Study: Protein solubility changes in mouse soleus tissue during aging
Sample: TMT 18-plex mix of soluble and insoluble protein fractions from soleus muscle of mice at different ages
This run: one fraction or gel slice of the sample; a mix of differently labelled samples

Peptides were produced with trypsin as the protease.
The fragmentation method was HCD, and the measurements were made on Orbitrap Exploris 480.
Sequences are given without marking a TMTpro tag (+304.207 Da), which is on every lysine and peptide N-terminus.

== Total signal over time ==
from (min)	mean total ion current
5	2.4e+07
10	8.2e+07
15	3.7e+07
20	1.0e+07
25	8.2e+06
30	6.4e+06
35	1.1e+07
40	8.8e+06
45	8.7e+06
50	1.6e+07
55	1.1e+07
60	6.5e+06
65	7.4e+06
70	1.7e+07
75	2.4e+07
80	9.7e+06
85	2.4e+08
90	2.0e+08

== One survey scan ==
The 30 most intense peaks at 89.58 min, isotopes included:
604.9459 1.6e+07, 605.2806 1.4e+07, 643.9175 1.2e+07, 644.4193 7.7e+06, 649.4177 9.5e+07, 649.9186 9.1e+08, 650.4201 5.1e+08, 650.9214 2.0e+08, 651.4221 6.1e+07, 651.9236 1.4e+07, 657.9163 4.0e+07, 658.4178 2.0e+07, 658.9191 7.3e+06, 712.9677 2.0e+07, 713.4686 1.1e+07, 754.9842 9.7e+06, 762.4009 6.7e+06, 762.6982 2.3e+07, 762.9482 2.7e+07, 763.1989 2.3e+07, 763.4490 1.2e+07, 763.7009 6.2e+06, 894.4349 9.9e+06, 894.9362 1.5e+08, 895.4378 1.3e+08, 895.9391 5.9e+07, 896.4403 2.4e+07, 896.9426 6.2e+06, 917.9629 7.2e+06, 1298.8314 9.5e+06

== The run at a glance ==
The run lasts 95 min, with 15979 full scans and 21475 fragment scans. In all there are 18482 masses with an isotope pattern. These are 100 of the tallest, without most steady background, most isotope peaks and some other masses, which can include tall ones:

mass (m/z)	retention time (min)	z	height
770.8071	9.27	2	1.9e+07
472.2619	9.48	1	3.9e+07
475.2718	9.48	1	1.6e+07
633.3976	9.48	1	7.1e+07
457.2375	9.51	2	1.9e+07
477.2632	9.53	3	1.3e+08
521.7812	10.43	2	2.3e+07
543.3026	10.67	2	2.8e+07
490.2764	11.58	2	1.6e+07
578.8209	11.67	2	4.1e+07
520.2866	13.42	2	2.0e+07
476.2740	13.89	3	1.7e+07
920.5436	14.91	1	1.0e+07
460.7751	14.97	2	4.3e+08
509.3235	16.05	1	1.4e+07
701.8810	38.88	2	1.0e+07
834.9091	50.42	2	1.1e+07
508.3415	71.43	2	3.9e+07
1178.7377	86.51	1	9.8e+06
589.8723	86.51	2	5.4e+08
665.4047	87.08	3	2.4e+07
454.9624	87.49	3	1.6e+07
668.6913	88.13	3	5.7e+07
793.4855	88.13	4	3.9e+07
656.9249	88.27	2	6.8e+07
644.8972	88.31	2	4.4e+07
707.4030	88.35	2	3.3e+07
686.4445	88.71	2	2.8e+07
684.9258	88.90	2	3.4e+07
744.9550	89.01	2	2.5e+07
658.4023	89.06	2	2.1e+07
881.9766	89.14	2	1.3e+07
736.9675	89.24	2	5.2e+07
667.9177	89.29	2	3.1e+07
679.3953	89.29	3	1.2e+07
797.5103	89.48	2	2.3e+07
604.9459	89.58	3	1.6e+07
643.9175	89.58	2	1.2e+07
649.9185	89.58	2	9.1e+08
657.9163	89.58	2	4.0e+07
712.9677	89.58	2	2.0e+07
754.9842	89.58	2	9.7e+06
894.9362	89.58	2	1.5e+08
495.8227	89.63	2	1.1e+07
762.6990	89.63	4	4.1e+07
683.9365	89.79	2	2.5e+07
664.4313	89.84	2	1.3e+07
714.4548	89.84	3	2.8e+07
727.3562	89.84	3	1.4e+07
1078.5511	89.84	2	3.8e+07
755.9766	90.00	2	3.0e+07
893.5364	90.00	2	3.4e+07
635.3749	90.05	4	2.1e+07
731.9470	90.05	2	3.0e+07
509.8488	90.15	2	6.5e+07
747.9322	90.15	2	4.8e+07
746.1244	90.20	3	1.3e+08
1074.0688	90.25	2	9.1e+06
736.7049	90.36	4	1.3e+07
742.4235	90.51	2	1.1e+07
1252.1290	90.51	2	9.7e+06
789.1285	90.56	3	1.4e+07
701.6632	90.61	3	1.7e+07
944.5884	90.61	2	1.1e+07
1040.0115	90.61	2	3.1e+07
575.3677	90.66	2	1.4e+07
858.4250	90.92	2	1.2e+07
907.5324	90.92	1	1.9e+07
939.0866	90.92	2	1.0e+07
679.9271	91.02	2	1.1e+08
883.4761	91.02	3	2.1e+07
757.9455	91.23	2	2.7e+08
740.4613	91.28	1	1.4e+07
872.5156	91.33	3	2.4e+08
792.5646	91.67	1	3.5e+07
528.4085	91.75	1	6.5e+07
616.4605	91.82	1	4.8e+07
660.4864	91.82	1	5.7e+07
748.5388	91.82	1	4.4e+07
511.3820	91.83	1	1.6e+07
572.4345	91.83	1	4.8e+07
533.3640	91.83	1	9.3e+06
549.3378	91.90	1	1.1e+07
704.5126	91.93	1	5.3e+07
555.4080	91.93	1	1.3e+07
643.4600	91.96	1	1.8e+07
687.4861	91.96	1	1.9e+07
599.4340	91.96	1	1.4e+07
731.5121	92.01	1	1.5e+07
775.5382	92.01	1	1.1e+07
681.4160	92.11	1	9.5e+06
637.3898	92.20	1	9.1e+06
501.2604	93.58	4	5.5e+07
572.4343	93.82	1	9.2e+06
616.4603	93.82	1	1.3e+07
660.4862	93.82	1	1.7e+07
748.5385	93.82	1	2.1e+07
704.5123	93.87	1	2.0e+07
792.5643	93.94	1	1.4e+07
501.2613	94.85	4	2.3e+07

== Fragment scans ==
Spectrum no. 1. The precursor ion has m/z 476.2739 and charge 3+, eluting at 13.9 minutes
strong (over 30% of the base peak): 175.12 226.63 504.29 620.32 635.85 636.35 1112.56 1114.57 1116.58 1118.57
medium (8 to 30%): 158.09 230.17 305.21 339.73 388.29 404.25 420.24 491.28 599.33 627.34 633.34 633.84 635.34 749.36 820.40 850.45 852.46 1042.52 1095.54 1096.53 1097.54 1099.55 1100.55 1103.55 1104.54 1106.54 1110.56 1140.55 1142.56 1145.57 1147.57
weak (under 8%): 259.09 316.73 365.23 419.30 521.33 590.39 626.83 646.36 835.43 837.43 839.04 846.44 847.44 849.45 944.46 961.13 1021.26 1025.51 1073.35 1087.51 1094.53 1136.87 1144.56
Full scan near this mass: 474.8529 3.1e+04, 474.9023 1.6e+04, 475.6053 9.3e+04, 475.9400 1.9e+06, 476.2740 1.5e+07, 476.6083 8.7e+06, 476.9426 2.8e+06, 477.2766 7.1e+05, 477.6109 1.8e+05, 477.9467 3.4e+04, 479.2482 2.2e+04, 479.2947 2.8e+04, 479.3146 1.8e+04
Peak annotations: 175.12 y1, 339.73 y3^2, 404.25 y4^2, 504.29 y6^2, 420.24 b1, 491.28 b2, 620.32 b3, 749.36 b4, 820.40 b5, 158.09 y1-NH3, 590.39 y2-NH3, 305.21 cleaved tag
Peptide matches:
  DAEEAKR | 99%

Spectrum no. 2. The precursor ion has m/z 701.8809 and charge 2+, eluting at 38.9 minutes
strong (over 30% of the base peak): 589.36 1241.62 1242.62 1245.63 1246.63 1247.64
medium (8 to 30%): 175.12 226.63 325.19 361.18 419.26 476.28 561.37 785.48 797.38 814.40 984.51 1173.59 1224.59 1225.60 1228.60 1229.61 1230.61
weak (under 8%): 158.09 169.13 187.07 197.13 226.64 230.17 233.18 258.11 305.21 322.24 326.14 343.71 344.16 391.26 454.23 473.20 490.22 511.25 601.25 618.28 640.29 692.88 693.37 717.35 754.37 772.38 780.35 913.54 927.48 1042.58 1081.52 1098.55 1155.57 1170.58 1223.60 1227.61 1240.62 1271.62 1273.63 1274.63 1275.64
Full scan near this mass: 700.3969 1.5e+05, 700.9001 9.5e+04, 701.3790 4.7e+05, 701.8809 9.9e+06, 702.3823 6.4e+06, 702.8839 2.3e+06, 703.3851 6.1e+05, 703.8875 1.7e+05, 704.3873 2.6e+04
Peak annotations: 175.12 y1, 361.18 y3, 490.22 y4, 618.28 y5, 717.35 y6, 814.40 y7, 927.48 y8, 984.51 y9, 419.26 b1, 476.28 b2, 589.36 b3, 785.48 b5, 913.54 b6, 1042.58 b7, 158.09 y1-NH3, 344.16 y3-NH3, 473.20 y4-NH3, 601.25 y5-NH3, 797.38 y7-NH3, 391.26 a1, 561.37 a3, 692.88 precursor-H2O^2, 693.37 precursor-NH3^2, 325.19 int. PVQ, 454.23 int. PVQE, 511.25 int. PVQEG, 640.29 int. PVQEGE, 305.21 cleaved tag
Peptide matches:
  NGLPVQEGER | 99%

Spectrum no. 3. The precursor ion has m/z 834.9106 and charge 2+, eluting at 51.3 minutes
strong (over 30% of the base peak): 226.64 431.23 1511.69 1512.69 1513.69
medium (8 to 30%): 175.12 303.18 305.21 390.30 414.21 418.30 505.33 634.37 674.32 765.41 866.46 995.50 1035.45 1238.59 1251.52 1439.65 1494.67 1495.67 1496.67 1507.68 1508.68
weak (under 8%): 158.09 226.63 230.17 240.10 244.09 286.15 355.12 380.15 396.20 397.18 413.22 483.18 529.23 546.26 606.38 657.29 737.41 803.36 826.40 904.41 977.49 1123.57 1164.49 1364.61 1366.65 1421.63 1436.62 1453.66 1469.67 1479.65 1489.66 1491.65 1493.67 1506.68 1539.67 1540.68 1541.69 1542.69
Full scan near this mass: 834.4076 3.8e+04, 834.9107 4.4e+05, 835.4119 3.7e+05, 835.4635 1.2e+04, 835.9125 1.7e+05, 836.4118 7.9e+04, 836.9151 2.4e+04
Peak annotations: 175.12 y1, 303.18 y2, 431.23 y3, 546.26 y4, 674.32 y5, 803.36 y6, 904.41 y7, 1035.45 y8, 1164.49 y9, 1251.52 y10, 418.30 b1, 505.33 b2, 634.37 b3, 765.41 b4, 866.46 b5, 995.50 b6, 1123.57 b7, 1238.59 b8, 1366.65 b9, 158.09 y1-NH3, 286.15 y2-NH3, 413.22 y3-H2O, 414.21 y3-NH3, 529.23 y4-NH3, 657.29 y5-NH3, 977.49 b6-H2O, 390.30 a1, 606.38 a3, 737.41 a4, 826.40 precursor-NH3^2, 244.09 int. QD, 305.21 cleaved tag
Peptide matches:
  LSEMTEQDQQR | 99%

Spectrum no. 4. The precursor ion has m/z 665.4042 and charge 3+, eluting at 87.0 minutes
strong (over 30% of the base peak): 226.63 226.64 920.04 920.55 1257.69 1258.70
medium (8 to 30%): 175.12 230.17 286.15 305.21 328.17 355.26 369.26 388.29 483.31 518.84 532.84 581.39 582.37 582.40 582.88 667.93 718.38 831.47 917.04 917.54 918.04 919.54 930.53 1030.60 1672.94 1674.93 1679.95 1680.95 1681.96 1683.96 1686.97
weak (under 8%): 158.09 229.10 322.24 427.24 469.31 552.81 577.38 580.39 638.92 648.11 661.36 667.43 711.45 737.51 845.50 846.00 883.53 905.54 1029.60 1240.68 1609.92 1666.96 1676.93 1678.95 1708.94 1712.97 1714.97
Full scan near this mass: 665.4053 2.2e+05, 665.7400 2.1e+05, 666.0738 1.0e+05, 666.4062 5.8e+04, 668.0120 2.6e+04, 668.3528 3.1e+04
Peak annotations: 175.12 y1, 661.36 y6, 718.38 y7, 831.47 y8, 930.53 y9, 1029.60 y10, 1257.69 y12, 737.51 b1, 369.26 b1^2, 483.31 b3^2, 532.84 b4^2, 582.37 b5^2, 638.92 b6^2, 667.43 b7^2, 158.09 y1-NH3, 286.15 y2-NH3, 1240.68 y12-NH3, 328.17 int. PMV, 427.24 int. PMVV, 305.21 cleaved tag, 667.93 b7^2 isotope, 1258.70 y12 isotope
Peptide matches:
  KPMVVLGSSALQR | 99%

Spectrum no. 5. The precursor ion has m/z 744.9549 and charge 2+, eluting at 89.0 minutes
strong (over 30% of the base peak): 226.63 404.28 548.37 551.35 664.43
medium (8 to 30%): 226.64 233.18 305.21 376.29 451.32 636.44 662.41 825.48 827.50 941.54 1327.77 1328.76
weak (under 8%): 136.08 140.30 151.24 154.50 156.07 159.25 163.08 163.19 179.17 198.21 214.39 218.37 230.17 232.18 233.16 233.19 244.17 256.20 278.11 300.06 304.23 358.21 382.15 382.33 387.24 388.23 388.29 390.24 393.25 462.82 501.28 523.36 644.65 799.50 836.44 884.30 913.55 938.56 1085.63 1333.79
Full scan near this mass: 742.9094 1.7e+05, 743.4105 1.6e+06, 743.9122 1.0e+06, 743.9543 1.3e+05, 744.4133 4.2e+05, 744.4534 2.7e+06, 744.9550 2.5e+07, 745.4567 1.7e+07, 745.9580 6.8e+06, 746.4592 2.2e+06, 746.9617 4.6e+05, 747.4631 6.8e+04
Peak annotations: 451.32 y1, 548.37 y2, 662.41 y3, 825.48 y4, 938.56 y5, 1085.63 y6, 404.28 b1, 551.35 b2, 664.43 b3, 827.50 b4, 941.54 b5, 376.29 a1, 523.36 a2, 636.44 a3, 799.50 a4, 913.55 a5, 278.11 int. YN, 136.08 immonium Y, 305.21 cleaved tag
Peptide matches:
  VFIYNPK | 99%

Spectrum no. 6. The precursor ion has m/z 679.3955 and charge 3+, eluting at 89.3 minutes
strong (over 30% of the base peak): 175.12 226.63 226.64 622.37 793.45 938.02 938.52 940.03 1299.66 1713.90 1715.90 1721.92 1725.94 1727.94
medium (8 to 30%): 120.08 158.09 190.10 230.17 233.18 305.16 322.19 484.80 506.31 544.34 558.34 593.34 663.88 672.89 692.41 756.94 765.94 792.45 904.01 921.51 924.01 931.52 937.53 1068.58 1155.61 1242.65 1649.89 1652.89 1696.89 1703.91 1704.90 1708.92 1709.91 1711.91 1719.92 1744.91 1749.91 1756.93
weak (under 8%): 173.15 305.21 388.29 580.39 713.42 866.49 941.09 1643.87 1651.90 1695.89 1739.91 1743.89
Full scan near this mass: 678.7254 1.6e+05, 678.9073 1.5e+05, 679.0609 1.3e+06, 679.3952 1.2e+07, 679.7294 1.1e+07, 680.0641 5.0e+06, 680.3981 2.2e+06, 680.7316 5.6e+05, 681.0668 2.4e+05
Peak annotations: 175.12 y1, 322.19 y2, 506.31 y4, 593.34 y5, 692.41 y6, 793.45 y7, 921.51 y8, 1068.58 y9, 1155.61 y10, 1242.65 y11, 1299.66 y12, 484.80 b4^2, 558.34 b5^2, 622.37 b6^2, 672.89 b7^2, 765.94 b9^2, 158.09 y1-NH3, 305.16 y2-NH3, 663.88 b7-H2O^2, 713.42 b8-H2O^2, 756.94 b9-H2O^2, 792.45 b10-H2O^2, 120.08 immonium F, 305.21 cleaved tag
Peptide matches:
  KGSSFQTVSALFR | 99%

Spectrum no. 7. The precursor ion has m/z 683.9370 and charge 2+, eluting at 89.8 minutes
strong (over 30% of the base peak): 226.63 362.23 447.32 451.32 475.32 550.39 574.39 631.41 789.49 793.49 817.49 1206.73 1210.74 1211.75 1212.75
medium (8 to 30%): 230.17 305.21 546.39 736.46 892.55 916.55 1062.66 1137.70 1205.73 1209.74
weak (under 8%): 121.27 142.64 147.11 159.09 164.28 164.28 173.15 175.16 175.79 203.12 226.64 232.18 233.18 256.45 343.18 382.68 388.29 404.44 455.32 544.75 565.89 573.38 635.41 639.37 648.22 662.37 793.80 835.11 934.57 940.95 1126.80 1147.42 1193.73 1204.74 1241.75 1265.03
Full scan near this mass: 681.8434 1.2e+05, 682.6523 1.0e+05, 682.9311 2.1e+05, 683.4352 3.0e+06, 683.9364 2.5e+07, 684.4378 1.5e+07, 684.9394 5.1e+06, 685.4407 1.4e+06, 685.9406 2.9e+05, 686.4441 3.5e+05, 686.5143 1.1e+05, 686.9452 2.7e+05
Peak annotations: 451.32 y1, 550.39 y2, 736.46 y3, 793.49 y4, 892.55 y5, 362.23 b1, 475.32 b2, 574.39 b3, 631.41 b4, 817.49 b5, 916.55 b6, 447.32 a2, 546.39 a3, 789.49 a5, 343.18 int. VGW, 159.09 immonium W, 305.21 cleaved tag
Peptide matches:
  GLVGWVK | 99%

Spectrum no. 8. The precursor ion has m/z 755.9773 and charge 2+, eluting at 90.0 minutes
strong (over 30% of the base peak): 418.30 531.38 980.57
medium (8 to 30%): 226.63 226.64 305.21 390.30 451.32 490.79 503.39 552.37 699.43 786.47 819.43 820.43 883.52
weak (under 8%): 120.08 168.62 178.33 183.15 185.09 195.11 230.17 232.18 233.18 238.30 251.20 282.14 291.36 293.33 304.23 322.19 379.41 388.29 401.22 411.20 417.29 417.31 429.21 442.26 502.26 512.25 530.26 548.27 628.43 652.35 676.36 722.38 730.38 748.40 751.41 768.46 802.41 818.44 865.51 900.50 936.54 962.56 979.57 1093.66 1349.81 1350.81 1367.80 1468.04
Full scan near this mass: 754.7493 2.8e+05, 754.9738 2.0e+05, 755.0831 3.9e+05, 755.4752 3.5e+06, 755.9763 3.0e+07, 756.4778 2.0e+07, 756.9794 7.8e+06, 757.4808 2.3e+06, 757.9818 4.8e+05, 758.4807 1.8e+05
Peak annotations: 451.32 y1, 552.37 y2, 699.43 y3, 786.47 y4, 883.52 y5, 442.26 y5^2, 980.57 y6, 490.79 y6^2, 1093.66 y7, 418.30 b1, 531.38 b2, 628.43 b3, 768.46 y4-H2O, 865.51 y5-H2O, 962.56 y6-H2O, 390.30 a1, 503.39 a2, 185.09 int. PS, 195.11 int. PP, 282.14 int. PPS, 429.21 int. PPSF, 530.26 int. PPSFT, 120.08 immonium F, 305.21 cleaved tag
Peptide matches:
  LIPPSFTK | 50%
  IIPPSFTK | 50%
I/L variants: identical fragment masses.

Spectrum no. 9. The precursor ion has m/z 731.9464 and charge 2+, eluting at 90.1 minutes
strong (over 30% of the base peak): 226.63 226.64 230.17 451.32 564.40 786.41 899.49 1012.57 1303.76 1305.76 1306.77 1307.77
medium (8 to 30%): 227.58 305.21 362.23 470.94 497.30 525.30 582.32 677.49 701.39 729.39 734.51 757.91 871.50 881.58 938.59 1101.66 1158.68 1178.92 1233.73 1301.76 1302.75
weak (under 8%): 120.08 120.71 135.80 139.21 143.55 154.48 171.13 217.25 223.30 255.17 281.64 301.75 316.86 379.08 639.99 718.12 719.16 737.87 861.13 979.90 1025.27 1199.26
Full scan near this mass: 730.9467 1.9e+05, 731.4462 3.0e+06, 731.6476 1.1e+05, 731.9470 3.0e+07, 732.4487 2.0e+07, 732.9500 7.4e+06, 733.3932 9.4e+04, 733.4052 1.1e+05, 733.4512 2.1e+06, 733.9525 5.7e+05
Peak annotations: 451.32 y1, 564.40 y2, 677.49 y3, 734.51 y4, 881.58 y5, 938.59 y6, 1101.66 y7, 362.23 b1, 525.30 b2, 582.32 b3, 729.39 b4, 786.41 b5, 899.49 b6, 1012.57 b7, 497.30 a2, 701.39 a4, 871.50 a6, 120.08 immonium F, 305.21 cleaved tag
Peptide matches:
  GYGFGLIK | 99%

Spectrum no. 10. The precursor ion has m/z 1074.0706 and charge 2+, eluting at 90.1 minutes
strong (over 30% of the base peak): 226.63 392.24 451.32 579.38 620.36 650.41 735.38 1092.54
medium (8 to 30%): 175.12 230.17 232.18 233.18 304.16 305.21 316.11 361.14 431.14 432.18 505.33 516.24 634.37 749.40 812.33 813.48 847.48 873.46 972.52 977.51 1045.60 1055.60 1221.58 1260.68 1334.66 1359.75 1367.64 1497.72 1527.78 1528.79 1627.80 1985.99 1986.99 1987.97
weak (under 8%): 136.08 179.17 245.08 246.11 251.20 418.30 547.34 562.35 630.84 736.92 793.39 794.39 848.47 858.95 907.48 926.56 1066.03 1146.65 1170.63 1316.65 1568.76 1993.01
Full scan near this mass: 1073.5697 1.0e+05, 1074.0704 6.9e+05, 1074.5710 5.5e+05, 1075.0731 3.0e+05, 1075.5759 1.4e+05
Peak annotations: 451.32 y1, 579.38 y2, 650.41 y3, 813.48 y4, 926.56 y5, 1055.60 y6, 1170.63 y7, 1527.78 y10, 392.24 b1, 505.33 b2, 620.36 b3, 735.38 b4, 848.47 b5, 977.51 b6, 1092.54 b7, 1221.58 b8, 1334.66 b9, 1497.72 b10, 1568.76 b11, 562.35 y2-NH3, 1316.65 b9-H2O, 245.08 int. ED, 136.08 immonium Y, 305.21 cleaved tag, 1528.79 y10 isotope
Peptide matches:
  SIDDLEDELYAQK | 99%

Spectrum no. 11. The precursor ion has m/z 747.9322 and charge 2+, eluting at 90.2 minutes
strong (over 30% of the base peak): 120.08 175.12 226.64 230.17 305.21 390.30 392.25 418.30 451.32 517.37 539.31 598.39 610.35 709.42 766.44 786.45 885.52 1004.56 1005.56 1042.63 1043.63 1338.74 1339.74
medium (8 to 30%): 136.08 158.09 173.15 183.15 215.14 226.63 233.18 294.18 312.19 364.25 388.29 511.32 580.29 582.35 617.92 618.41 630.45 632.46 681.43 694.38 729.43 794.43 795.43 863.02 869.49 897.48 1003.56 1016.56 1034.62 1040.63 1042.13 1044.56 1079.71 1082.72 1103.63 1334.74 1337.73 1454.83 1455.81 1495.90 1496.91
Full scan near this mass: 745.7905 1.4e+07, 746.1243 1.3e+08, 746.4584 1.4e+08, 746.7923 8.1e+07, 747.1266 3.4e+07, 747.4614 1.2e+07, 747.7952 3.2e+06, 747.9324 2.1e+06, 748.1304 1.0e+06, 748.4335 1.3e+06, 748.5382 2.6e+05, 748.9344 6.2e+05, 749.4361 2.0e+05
Peak annotations: 451.32 y1, 598.39 y2, 729.43 y3, 786.45 y4, 885.52 y5, 392.25 b1, 539.31 b2, 610.35 b3, 709.42 b4, 766.44 b5, 897.48 b6, 1044.56 b7, 364.25 a1, 511.32 a2, 582.35 a3, 681.43 a4, 869.49 a6, 1016.56 a7, 120.08 immonium F, 305.21 cleaved tag
Peptide matches:
  SFAVGMFK | 99%

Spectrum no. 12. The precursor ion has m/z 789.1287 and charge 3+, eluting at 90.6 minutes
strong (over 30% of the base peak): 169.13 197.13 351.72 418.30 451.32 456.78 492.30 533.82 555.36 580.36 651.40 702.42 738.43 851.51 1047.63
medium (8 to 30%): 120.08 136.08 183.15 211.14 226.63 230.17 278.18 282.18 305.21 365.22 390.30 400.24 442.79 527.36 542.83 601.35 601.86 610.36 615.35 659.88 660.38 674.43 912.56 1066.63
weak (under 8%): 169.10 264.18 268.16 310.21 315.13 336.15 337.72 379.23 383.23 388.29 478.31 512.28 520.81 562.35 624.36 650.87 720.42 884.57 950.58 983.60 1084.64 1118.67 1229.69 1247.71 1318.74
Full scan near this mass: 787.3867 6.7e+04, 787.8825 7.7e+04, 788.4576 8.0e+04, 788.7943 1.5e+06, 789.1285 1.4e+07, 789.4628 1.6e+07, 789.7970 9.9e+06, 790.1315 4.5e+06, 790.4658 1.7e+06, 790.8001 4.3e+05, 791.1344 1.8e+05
Peak annotations: 451.32 y1, 580.36 y2, 651.40 y3, 738.43 y4, 851.51 y5, 950.58 y6, 1047.63 y7, 1118.67 y8, 418.30 b1, 555.36 b2, 278.18 b2^2, 702.42 b3, 351.72 b3^2, 400.24 b4^2, 912.56 b5, 456.78 b5^2, 983.60 b6, 492.30 b6^2, 1084.64 b7, 542.83 b7^2, 1247.71 b8, 624.36 b8^2, 1318.74 b9, 659.88 b9^2, 562.35 y2-H2O, 720.42 y4-H2O, 1066.63 b7-H2O, 533.82 b7-H2O^2, 1229.69 b8-H2O, 615.35 b8-H2O^2, 650.87 b9-H2O^2, 390.30 a1, 527.36 a2, 674.43 a3, 884.57 a5, 169.10 int. AP, 169.13 int. PV-CO, 183.15 int. PL-CO, 197.13 int. PV, 211.14 int. PL, 268.16 int. APV, 282.18 int. PLA, 310.21 int. PVI, 336.15 int. ATY, 383.23 int. PLAT, 120.08 immonium F, 136.08 immonium Y, 305.21 cleaved tag, 660.38 b9^2 isotope
Peptide matches:
  IHFPLATYAPVISAEK | 99%

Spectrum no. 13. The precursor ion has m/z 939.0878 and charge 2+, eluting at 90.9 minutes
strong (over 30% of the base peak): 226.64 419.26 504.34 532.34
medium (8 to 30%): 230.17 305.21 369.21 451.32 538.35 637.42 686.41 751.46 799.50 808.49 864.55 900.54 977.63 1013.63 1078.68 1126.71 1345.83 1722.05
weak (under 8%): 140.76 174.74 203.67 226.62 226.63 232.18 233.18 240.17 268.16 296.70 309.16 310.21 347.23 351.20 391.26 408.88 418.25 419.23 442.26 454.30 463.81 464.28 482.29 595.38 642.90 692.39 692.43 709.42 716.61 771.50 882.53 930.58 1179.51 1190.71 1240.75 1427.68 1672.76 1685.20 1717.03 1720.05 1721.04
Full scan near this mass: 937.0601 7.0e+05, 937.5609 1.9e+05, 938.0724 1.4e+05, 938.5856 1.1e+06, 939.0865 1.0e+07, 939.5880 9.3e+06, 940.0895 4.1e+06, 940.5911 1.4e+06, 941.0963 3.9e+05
Peak annotations: 451.32 y1, 538.35 y2, 637.42 y3, 751.46 y4, 864.55 y5, 977.63 y6, 1078.68 y7, 1345.83 y10, 419.26 b1, 532.34 b2, 686.41 b4, 799.50 b5, 900.54 b6, 1013.63 b7, 1126.71 b8, 1240.75 b9, 882.53 b6-H2O, 391.26 a1, 504.34 a2, 771.50 a5, 930.58 precursor-NH3^2, 268.16 int. IPG, 369.21 int. PGIT, 442.26 int. TLLN, 482.29 int. PGITL, 595.38 int. PGITLL, 305.21 cleaved tag
Peptide matches:
  NIPGITLLNVSK | 99%

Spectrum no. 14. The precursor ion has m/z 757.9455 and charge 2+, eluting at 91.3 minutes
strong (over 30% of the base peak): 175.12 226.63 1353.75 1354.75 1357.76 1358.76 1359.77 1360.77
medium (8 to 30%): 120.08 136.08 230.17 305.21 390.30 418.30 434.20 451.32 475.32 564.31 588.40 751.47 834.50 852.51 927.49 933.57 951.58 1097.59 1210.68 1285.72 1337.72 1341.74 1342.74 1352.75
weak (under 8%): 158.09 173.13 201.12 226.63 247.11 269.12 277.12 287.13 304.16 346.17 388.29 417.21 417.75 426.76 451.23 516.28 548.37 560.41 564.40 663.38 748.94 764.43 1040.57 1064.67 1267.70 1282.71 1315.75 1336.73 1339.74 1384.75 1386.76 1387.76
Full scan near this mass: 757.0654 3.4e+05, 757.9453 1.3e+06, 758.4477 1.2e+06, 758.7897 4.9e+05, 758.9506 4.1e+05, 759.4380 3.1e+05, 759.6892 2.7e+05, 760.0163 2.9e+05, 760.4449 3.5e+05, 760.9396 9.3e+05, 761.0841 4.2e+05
Peak annotations: 175.12 y1, 304.16 y2, 451.23 y3, 564.31 y4, 663.38 y5, 764.43 y6, 927.49 y7, 1040.57 y8, 1097.59 y9, 418.30 b1, 475.32 b2, 588.40 b3, 751.47 b4, 852.51 b5, 951.58 b6, 1064.67 b7, 158.09 y1-NH3, 287.13 y2-NH3, 434.20 y3-NH3, 834.50 b5-H2O, 933.57 b6-H2O, 390.30 a1, 560.41 a3, 748.94 precursor-H2O^2, 120.08 immonium F, 136.08 immonium Y, 305.21 cleaved tag
Peptide matches:
  LGIYTVLFER | 99%

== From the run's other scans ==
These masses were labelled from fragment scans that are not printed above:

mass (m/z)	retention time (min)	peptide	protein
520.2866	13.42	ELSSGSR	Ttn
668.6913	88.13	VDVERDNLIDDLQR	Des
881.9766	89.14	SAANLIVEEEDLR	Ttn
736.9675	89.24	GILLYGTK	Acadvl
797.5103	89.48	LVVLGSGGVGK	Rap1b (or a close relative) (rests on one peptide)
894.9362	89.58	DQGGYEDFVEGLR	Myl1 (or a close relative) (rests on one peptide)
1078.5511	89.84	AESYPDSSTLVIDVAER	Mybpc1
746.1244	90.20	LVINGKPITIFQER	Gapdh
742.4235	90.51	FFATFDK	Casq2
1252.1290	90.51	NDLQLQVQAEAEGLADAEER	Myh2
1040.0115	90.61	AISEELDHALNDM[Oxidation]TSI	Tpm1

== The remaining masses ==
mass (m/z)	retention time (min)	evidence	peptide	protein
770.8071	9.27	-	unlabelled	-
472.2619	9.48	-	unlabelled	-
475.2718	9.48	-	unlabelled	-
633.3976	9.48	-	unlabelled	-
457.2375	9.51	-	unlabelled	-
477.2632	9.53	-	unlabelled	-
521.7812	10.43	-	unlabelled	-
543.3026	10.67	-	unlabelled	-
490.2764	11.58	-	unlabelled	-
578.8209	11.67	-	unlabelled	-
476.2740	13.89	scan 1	DAEEAKR	Got2
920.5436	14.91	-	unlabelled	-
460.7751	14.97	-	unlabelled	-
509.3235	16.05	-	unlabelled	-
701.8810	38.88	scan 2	NGLPVQEGER	Mybpc1
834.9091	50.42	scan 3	LSEMTEQDQQR	Ckmt2
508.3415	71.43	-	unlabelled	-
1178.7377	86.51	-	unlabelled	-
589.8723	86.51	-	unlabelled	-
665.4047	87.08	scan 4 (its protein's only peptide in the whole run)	KPMVVLGSSALQR	Ndufs1 (rests on one peptide)
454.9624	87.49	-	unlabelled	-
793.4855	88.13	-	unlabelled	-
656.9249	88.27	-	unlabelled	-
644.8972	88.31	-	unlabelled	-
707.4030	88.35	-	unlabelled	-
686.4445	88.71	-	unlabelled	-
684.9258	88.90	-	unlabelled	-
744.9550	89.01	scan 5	VFIYNPK	Klhl41
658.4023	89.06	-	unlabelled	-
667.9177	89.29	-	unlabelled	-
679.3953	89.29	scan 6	KGSSFQTVSALFR	Myh2 (or a close relative)
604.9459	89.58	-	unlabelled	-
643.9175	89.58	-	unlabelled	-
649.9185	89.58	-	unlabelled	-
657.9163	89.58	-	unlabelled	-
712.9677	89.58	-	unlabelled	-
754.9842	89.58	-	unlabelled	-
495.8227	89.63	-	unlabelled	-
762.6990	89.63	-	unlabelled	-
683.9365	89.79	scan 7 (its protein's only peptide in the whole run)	GLVGWVK	Acyp2 (rests on one peptide)
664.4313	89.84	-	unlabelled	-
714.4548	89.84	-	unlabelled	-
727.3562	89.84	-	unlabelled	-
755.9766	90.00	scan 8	LIPPSFTK (I or L uncertain)	Ttn
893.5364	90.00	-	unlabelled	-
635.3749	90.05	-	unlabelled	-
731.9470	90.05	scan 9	GYGFGLIK	Vdac1
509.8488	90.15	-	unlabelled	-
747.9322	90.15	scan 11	SFAVGMFK	Acadvl
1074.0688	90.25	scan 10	SIDDLEDELYAQK	Tpm1
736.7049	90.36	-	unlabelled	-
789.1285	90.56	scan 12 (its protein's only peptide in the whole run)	IHFPLATYAPVISAEK	Tuba1a (or a close relative) (rests on one peptide)
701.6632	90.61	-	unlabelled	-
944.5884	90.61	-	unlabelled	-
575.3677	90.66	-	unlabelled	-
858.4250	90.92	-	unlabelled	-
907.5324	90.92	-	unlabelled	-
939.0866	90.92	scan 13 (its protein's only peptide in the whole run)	NIPGITLLNVSK	Rpl4 (rests on one peptide)
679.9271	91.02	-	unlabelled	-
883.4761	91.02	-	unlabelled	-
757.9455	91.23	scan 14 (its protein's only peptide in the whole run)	LGIYTVLFER	Slc25a11 (rests on one peptide)
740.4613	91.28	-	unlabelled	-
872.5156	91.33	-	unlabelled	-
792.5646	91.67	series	probably a PEG-type polymer or detergent, in a series with steps of C2H4O	-
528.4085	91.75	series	probably a PEG-type polymer or detergent, in a series with steps of C2H4O	-
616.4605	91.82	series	probably a PEG-type polymer or detergent, in a series with steps of C2H4O	-
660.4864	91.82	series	probably a PEG-type polymer or detergent, in a series with steps of C2H4O	-
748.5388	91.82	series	probably a PEG-type polymer or detergent, in a series with steps of C2H4O	-
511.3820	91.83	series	probably a PEG-type polymer or detergent, in a series with steps of C2H4O	-
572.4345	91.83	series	probably a PEG-type polymer or detergent, in a series with steps of C2H4O	-
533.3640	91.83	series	probably a PEG-type polymer or detergent, in a series with steps of C2H4O	-
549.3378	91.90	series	probably a PEG-type polymer or detergent, in a series with steps of C2H4O	-
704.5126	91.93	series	probably a PEG-type polymer or detergent, in a series with steps of C2H4O	-
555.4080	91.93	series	probably a PEG-type polymer or detergent, in a series with steps of C2H4O	-
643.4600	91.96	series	probably a PEG-type polymer or detergent, in a series with steps of C2H4O	-
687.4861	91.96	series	probably a PEG-type polymer or detergent, in a series with steps of C2H4O	-
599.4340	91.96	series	probably a PEG-type polymer or detergent, in a series with steps of C2H4O	-
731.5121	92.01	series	probably a PEG-type polymer or detergent, in a series with steps of C2H4O	-
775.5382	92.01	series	probably a PEG-type polymer or detergent, in a series with steps of C2H4O	-
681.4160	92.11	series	probably a PEG-type polymer or detergent, in a series with steps of C2H4O	-
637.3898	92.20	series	probably a PEG-type polymer or detergent, in a series with steps of C2H4O	-
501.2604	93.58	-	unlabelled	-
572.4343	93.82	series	probably a PEG-type polymer or detergent, in a series with steps of C2H4O	-
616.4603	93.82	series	probably a PEG-type polymer or detergent, in a series with steps of C2H4O	-
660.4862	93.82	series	probably a PEG-type polymer or detergent, in a series with steps of C2H4O	-
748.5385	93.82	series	probably a PEG-type polymer or detergent, in a series with steps of C2H4O	-
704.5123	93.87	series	probably a PEG-type polymer or detergent, in a series with steps of C2H4O	-
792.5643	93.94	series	probably a PEG-type polymer or detergent, in a series with steps of C2H4O	-
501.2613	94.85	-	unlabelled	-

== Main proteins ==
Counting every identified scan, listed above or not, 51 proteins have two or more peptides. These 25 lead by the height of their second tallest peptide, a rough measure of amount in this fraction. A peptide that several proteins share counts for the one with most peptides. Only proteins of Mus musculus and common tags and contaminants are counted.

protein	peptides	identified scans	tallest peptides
Very long-chain specific acyl-CoA dehydrogenase, mitochondrial (Acadvl, P50544)	2	3	5.2e+07 4.8e+07
Titin (Ttn, A2ASS6)	42	93	7.5e+07 3.0e+07 2.0e+07
Non-selective voltage-gated ion channel VDAC1 (Vdac1, Q60932)	4	4	3.0e+07 1.2e+07 0
Myosin-binding protein C, slow-type (Mybpc1, A0A571BEN1)	5	14	3.8e+07 1.0e+07 7.5e+06
Myosin-2 (Myh2, G3UW82)	27	92	1.2e+07 9.7e+06 6.9e+06
Tropomyosin alpha-1 chain (Tpm1, P58771)	2	2	3.1e+07 9.1e+06
Calsequestrin-2 (Casq2, O09161)	2	7	1.1e+07 4.3e+06
Kelch-like protein 41 (Klhl41, A2AUC9)	3	6	2.5e+07 4.2e+06 3.1e+06
Desmin (Des, P31001)	2	18	5.7e+07 3.8e+06
AHNAK nucleoprotein (Ahnak, E9Q616)	3	3	7.9e+06 3.3e+06 7.3e+05
Filamin-C (Flnc, Q8VHX6)	5	24	8.3e+06 2.9e+06 2.3e+06
Myosin-4 (Myh4, Q5SX39)	7	12	3.8e+06 2.8e+06 1.1e+06
Myosin-7 (Myh7, Q91Z83)	11	21	8.7e+06 2.4e+06 1.2e+06
Troponin I, slow skeletal muscle (Tnni1, Q9WUZ5)	3	5	3.7e+06 2.4e+06 8.8e+04
Prelamin-A/C (Lmna, P48678)	3	18	2.6e+06 2.3e+06 1.5e+05
Actin, alpha skeletal muscle (Acta1, P68134)	9	37	8.8e+06 2.2e+06 4.0e+05
Creatine kinase S-type, mitochondrial (Ckmt2, Q6P8J7)	2	25	1.1e+07 1.2e+06
Isoform 2 of Sarcalumenin (Srl, Q7TQ48-1)	3	5	1.3e+06 8.4e+05 0
Plectin (Plec, Q9QXS1)	4	9	2.5e+06 7.8e+05 2.4e+05
Glucose-6-phosphate isomerase (Gpi, P06745)	2	12	4.1e+06 7.2e+05
Glyceraldehyde-3-phosphate dehydrogenase (Gapdh, P16858)	3	3	1.3e+08 5.4e+05 8.7e+04
Aspartate aminotransferase, mitochondrial (Got2, P05202)	2	3	1.7e+07 5.4e+05
Nebulin (Neb, A0A571BF58)	3	22	2.8e+06 5.1e+05 1.1e+05
Creatine kinase M-type (Ckm, P07310)	2	3	5.7e+05 4.9e+05
Tropomyosin alpha-3 chain (Tpm3, P21107)	2	2	4.9e+05 4.5e+05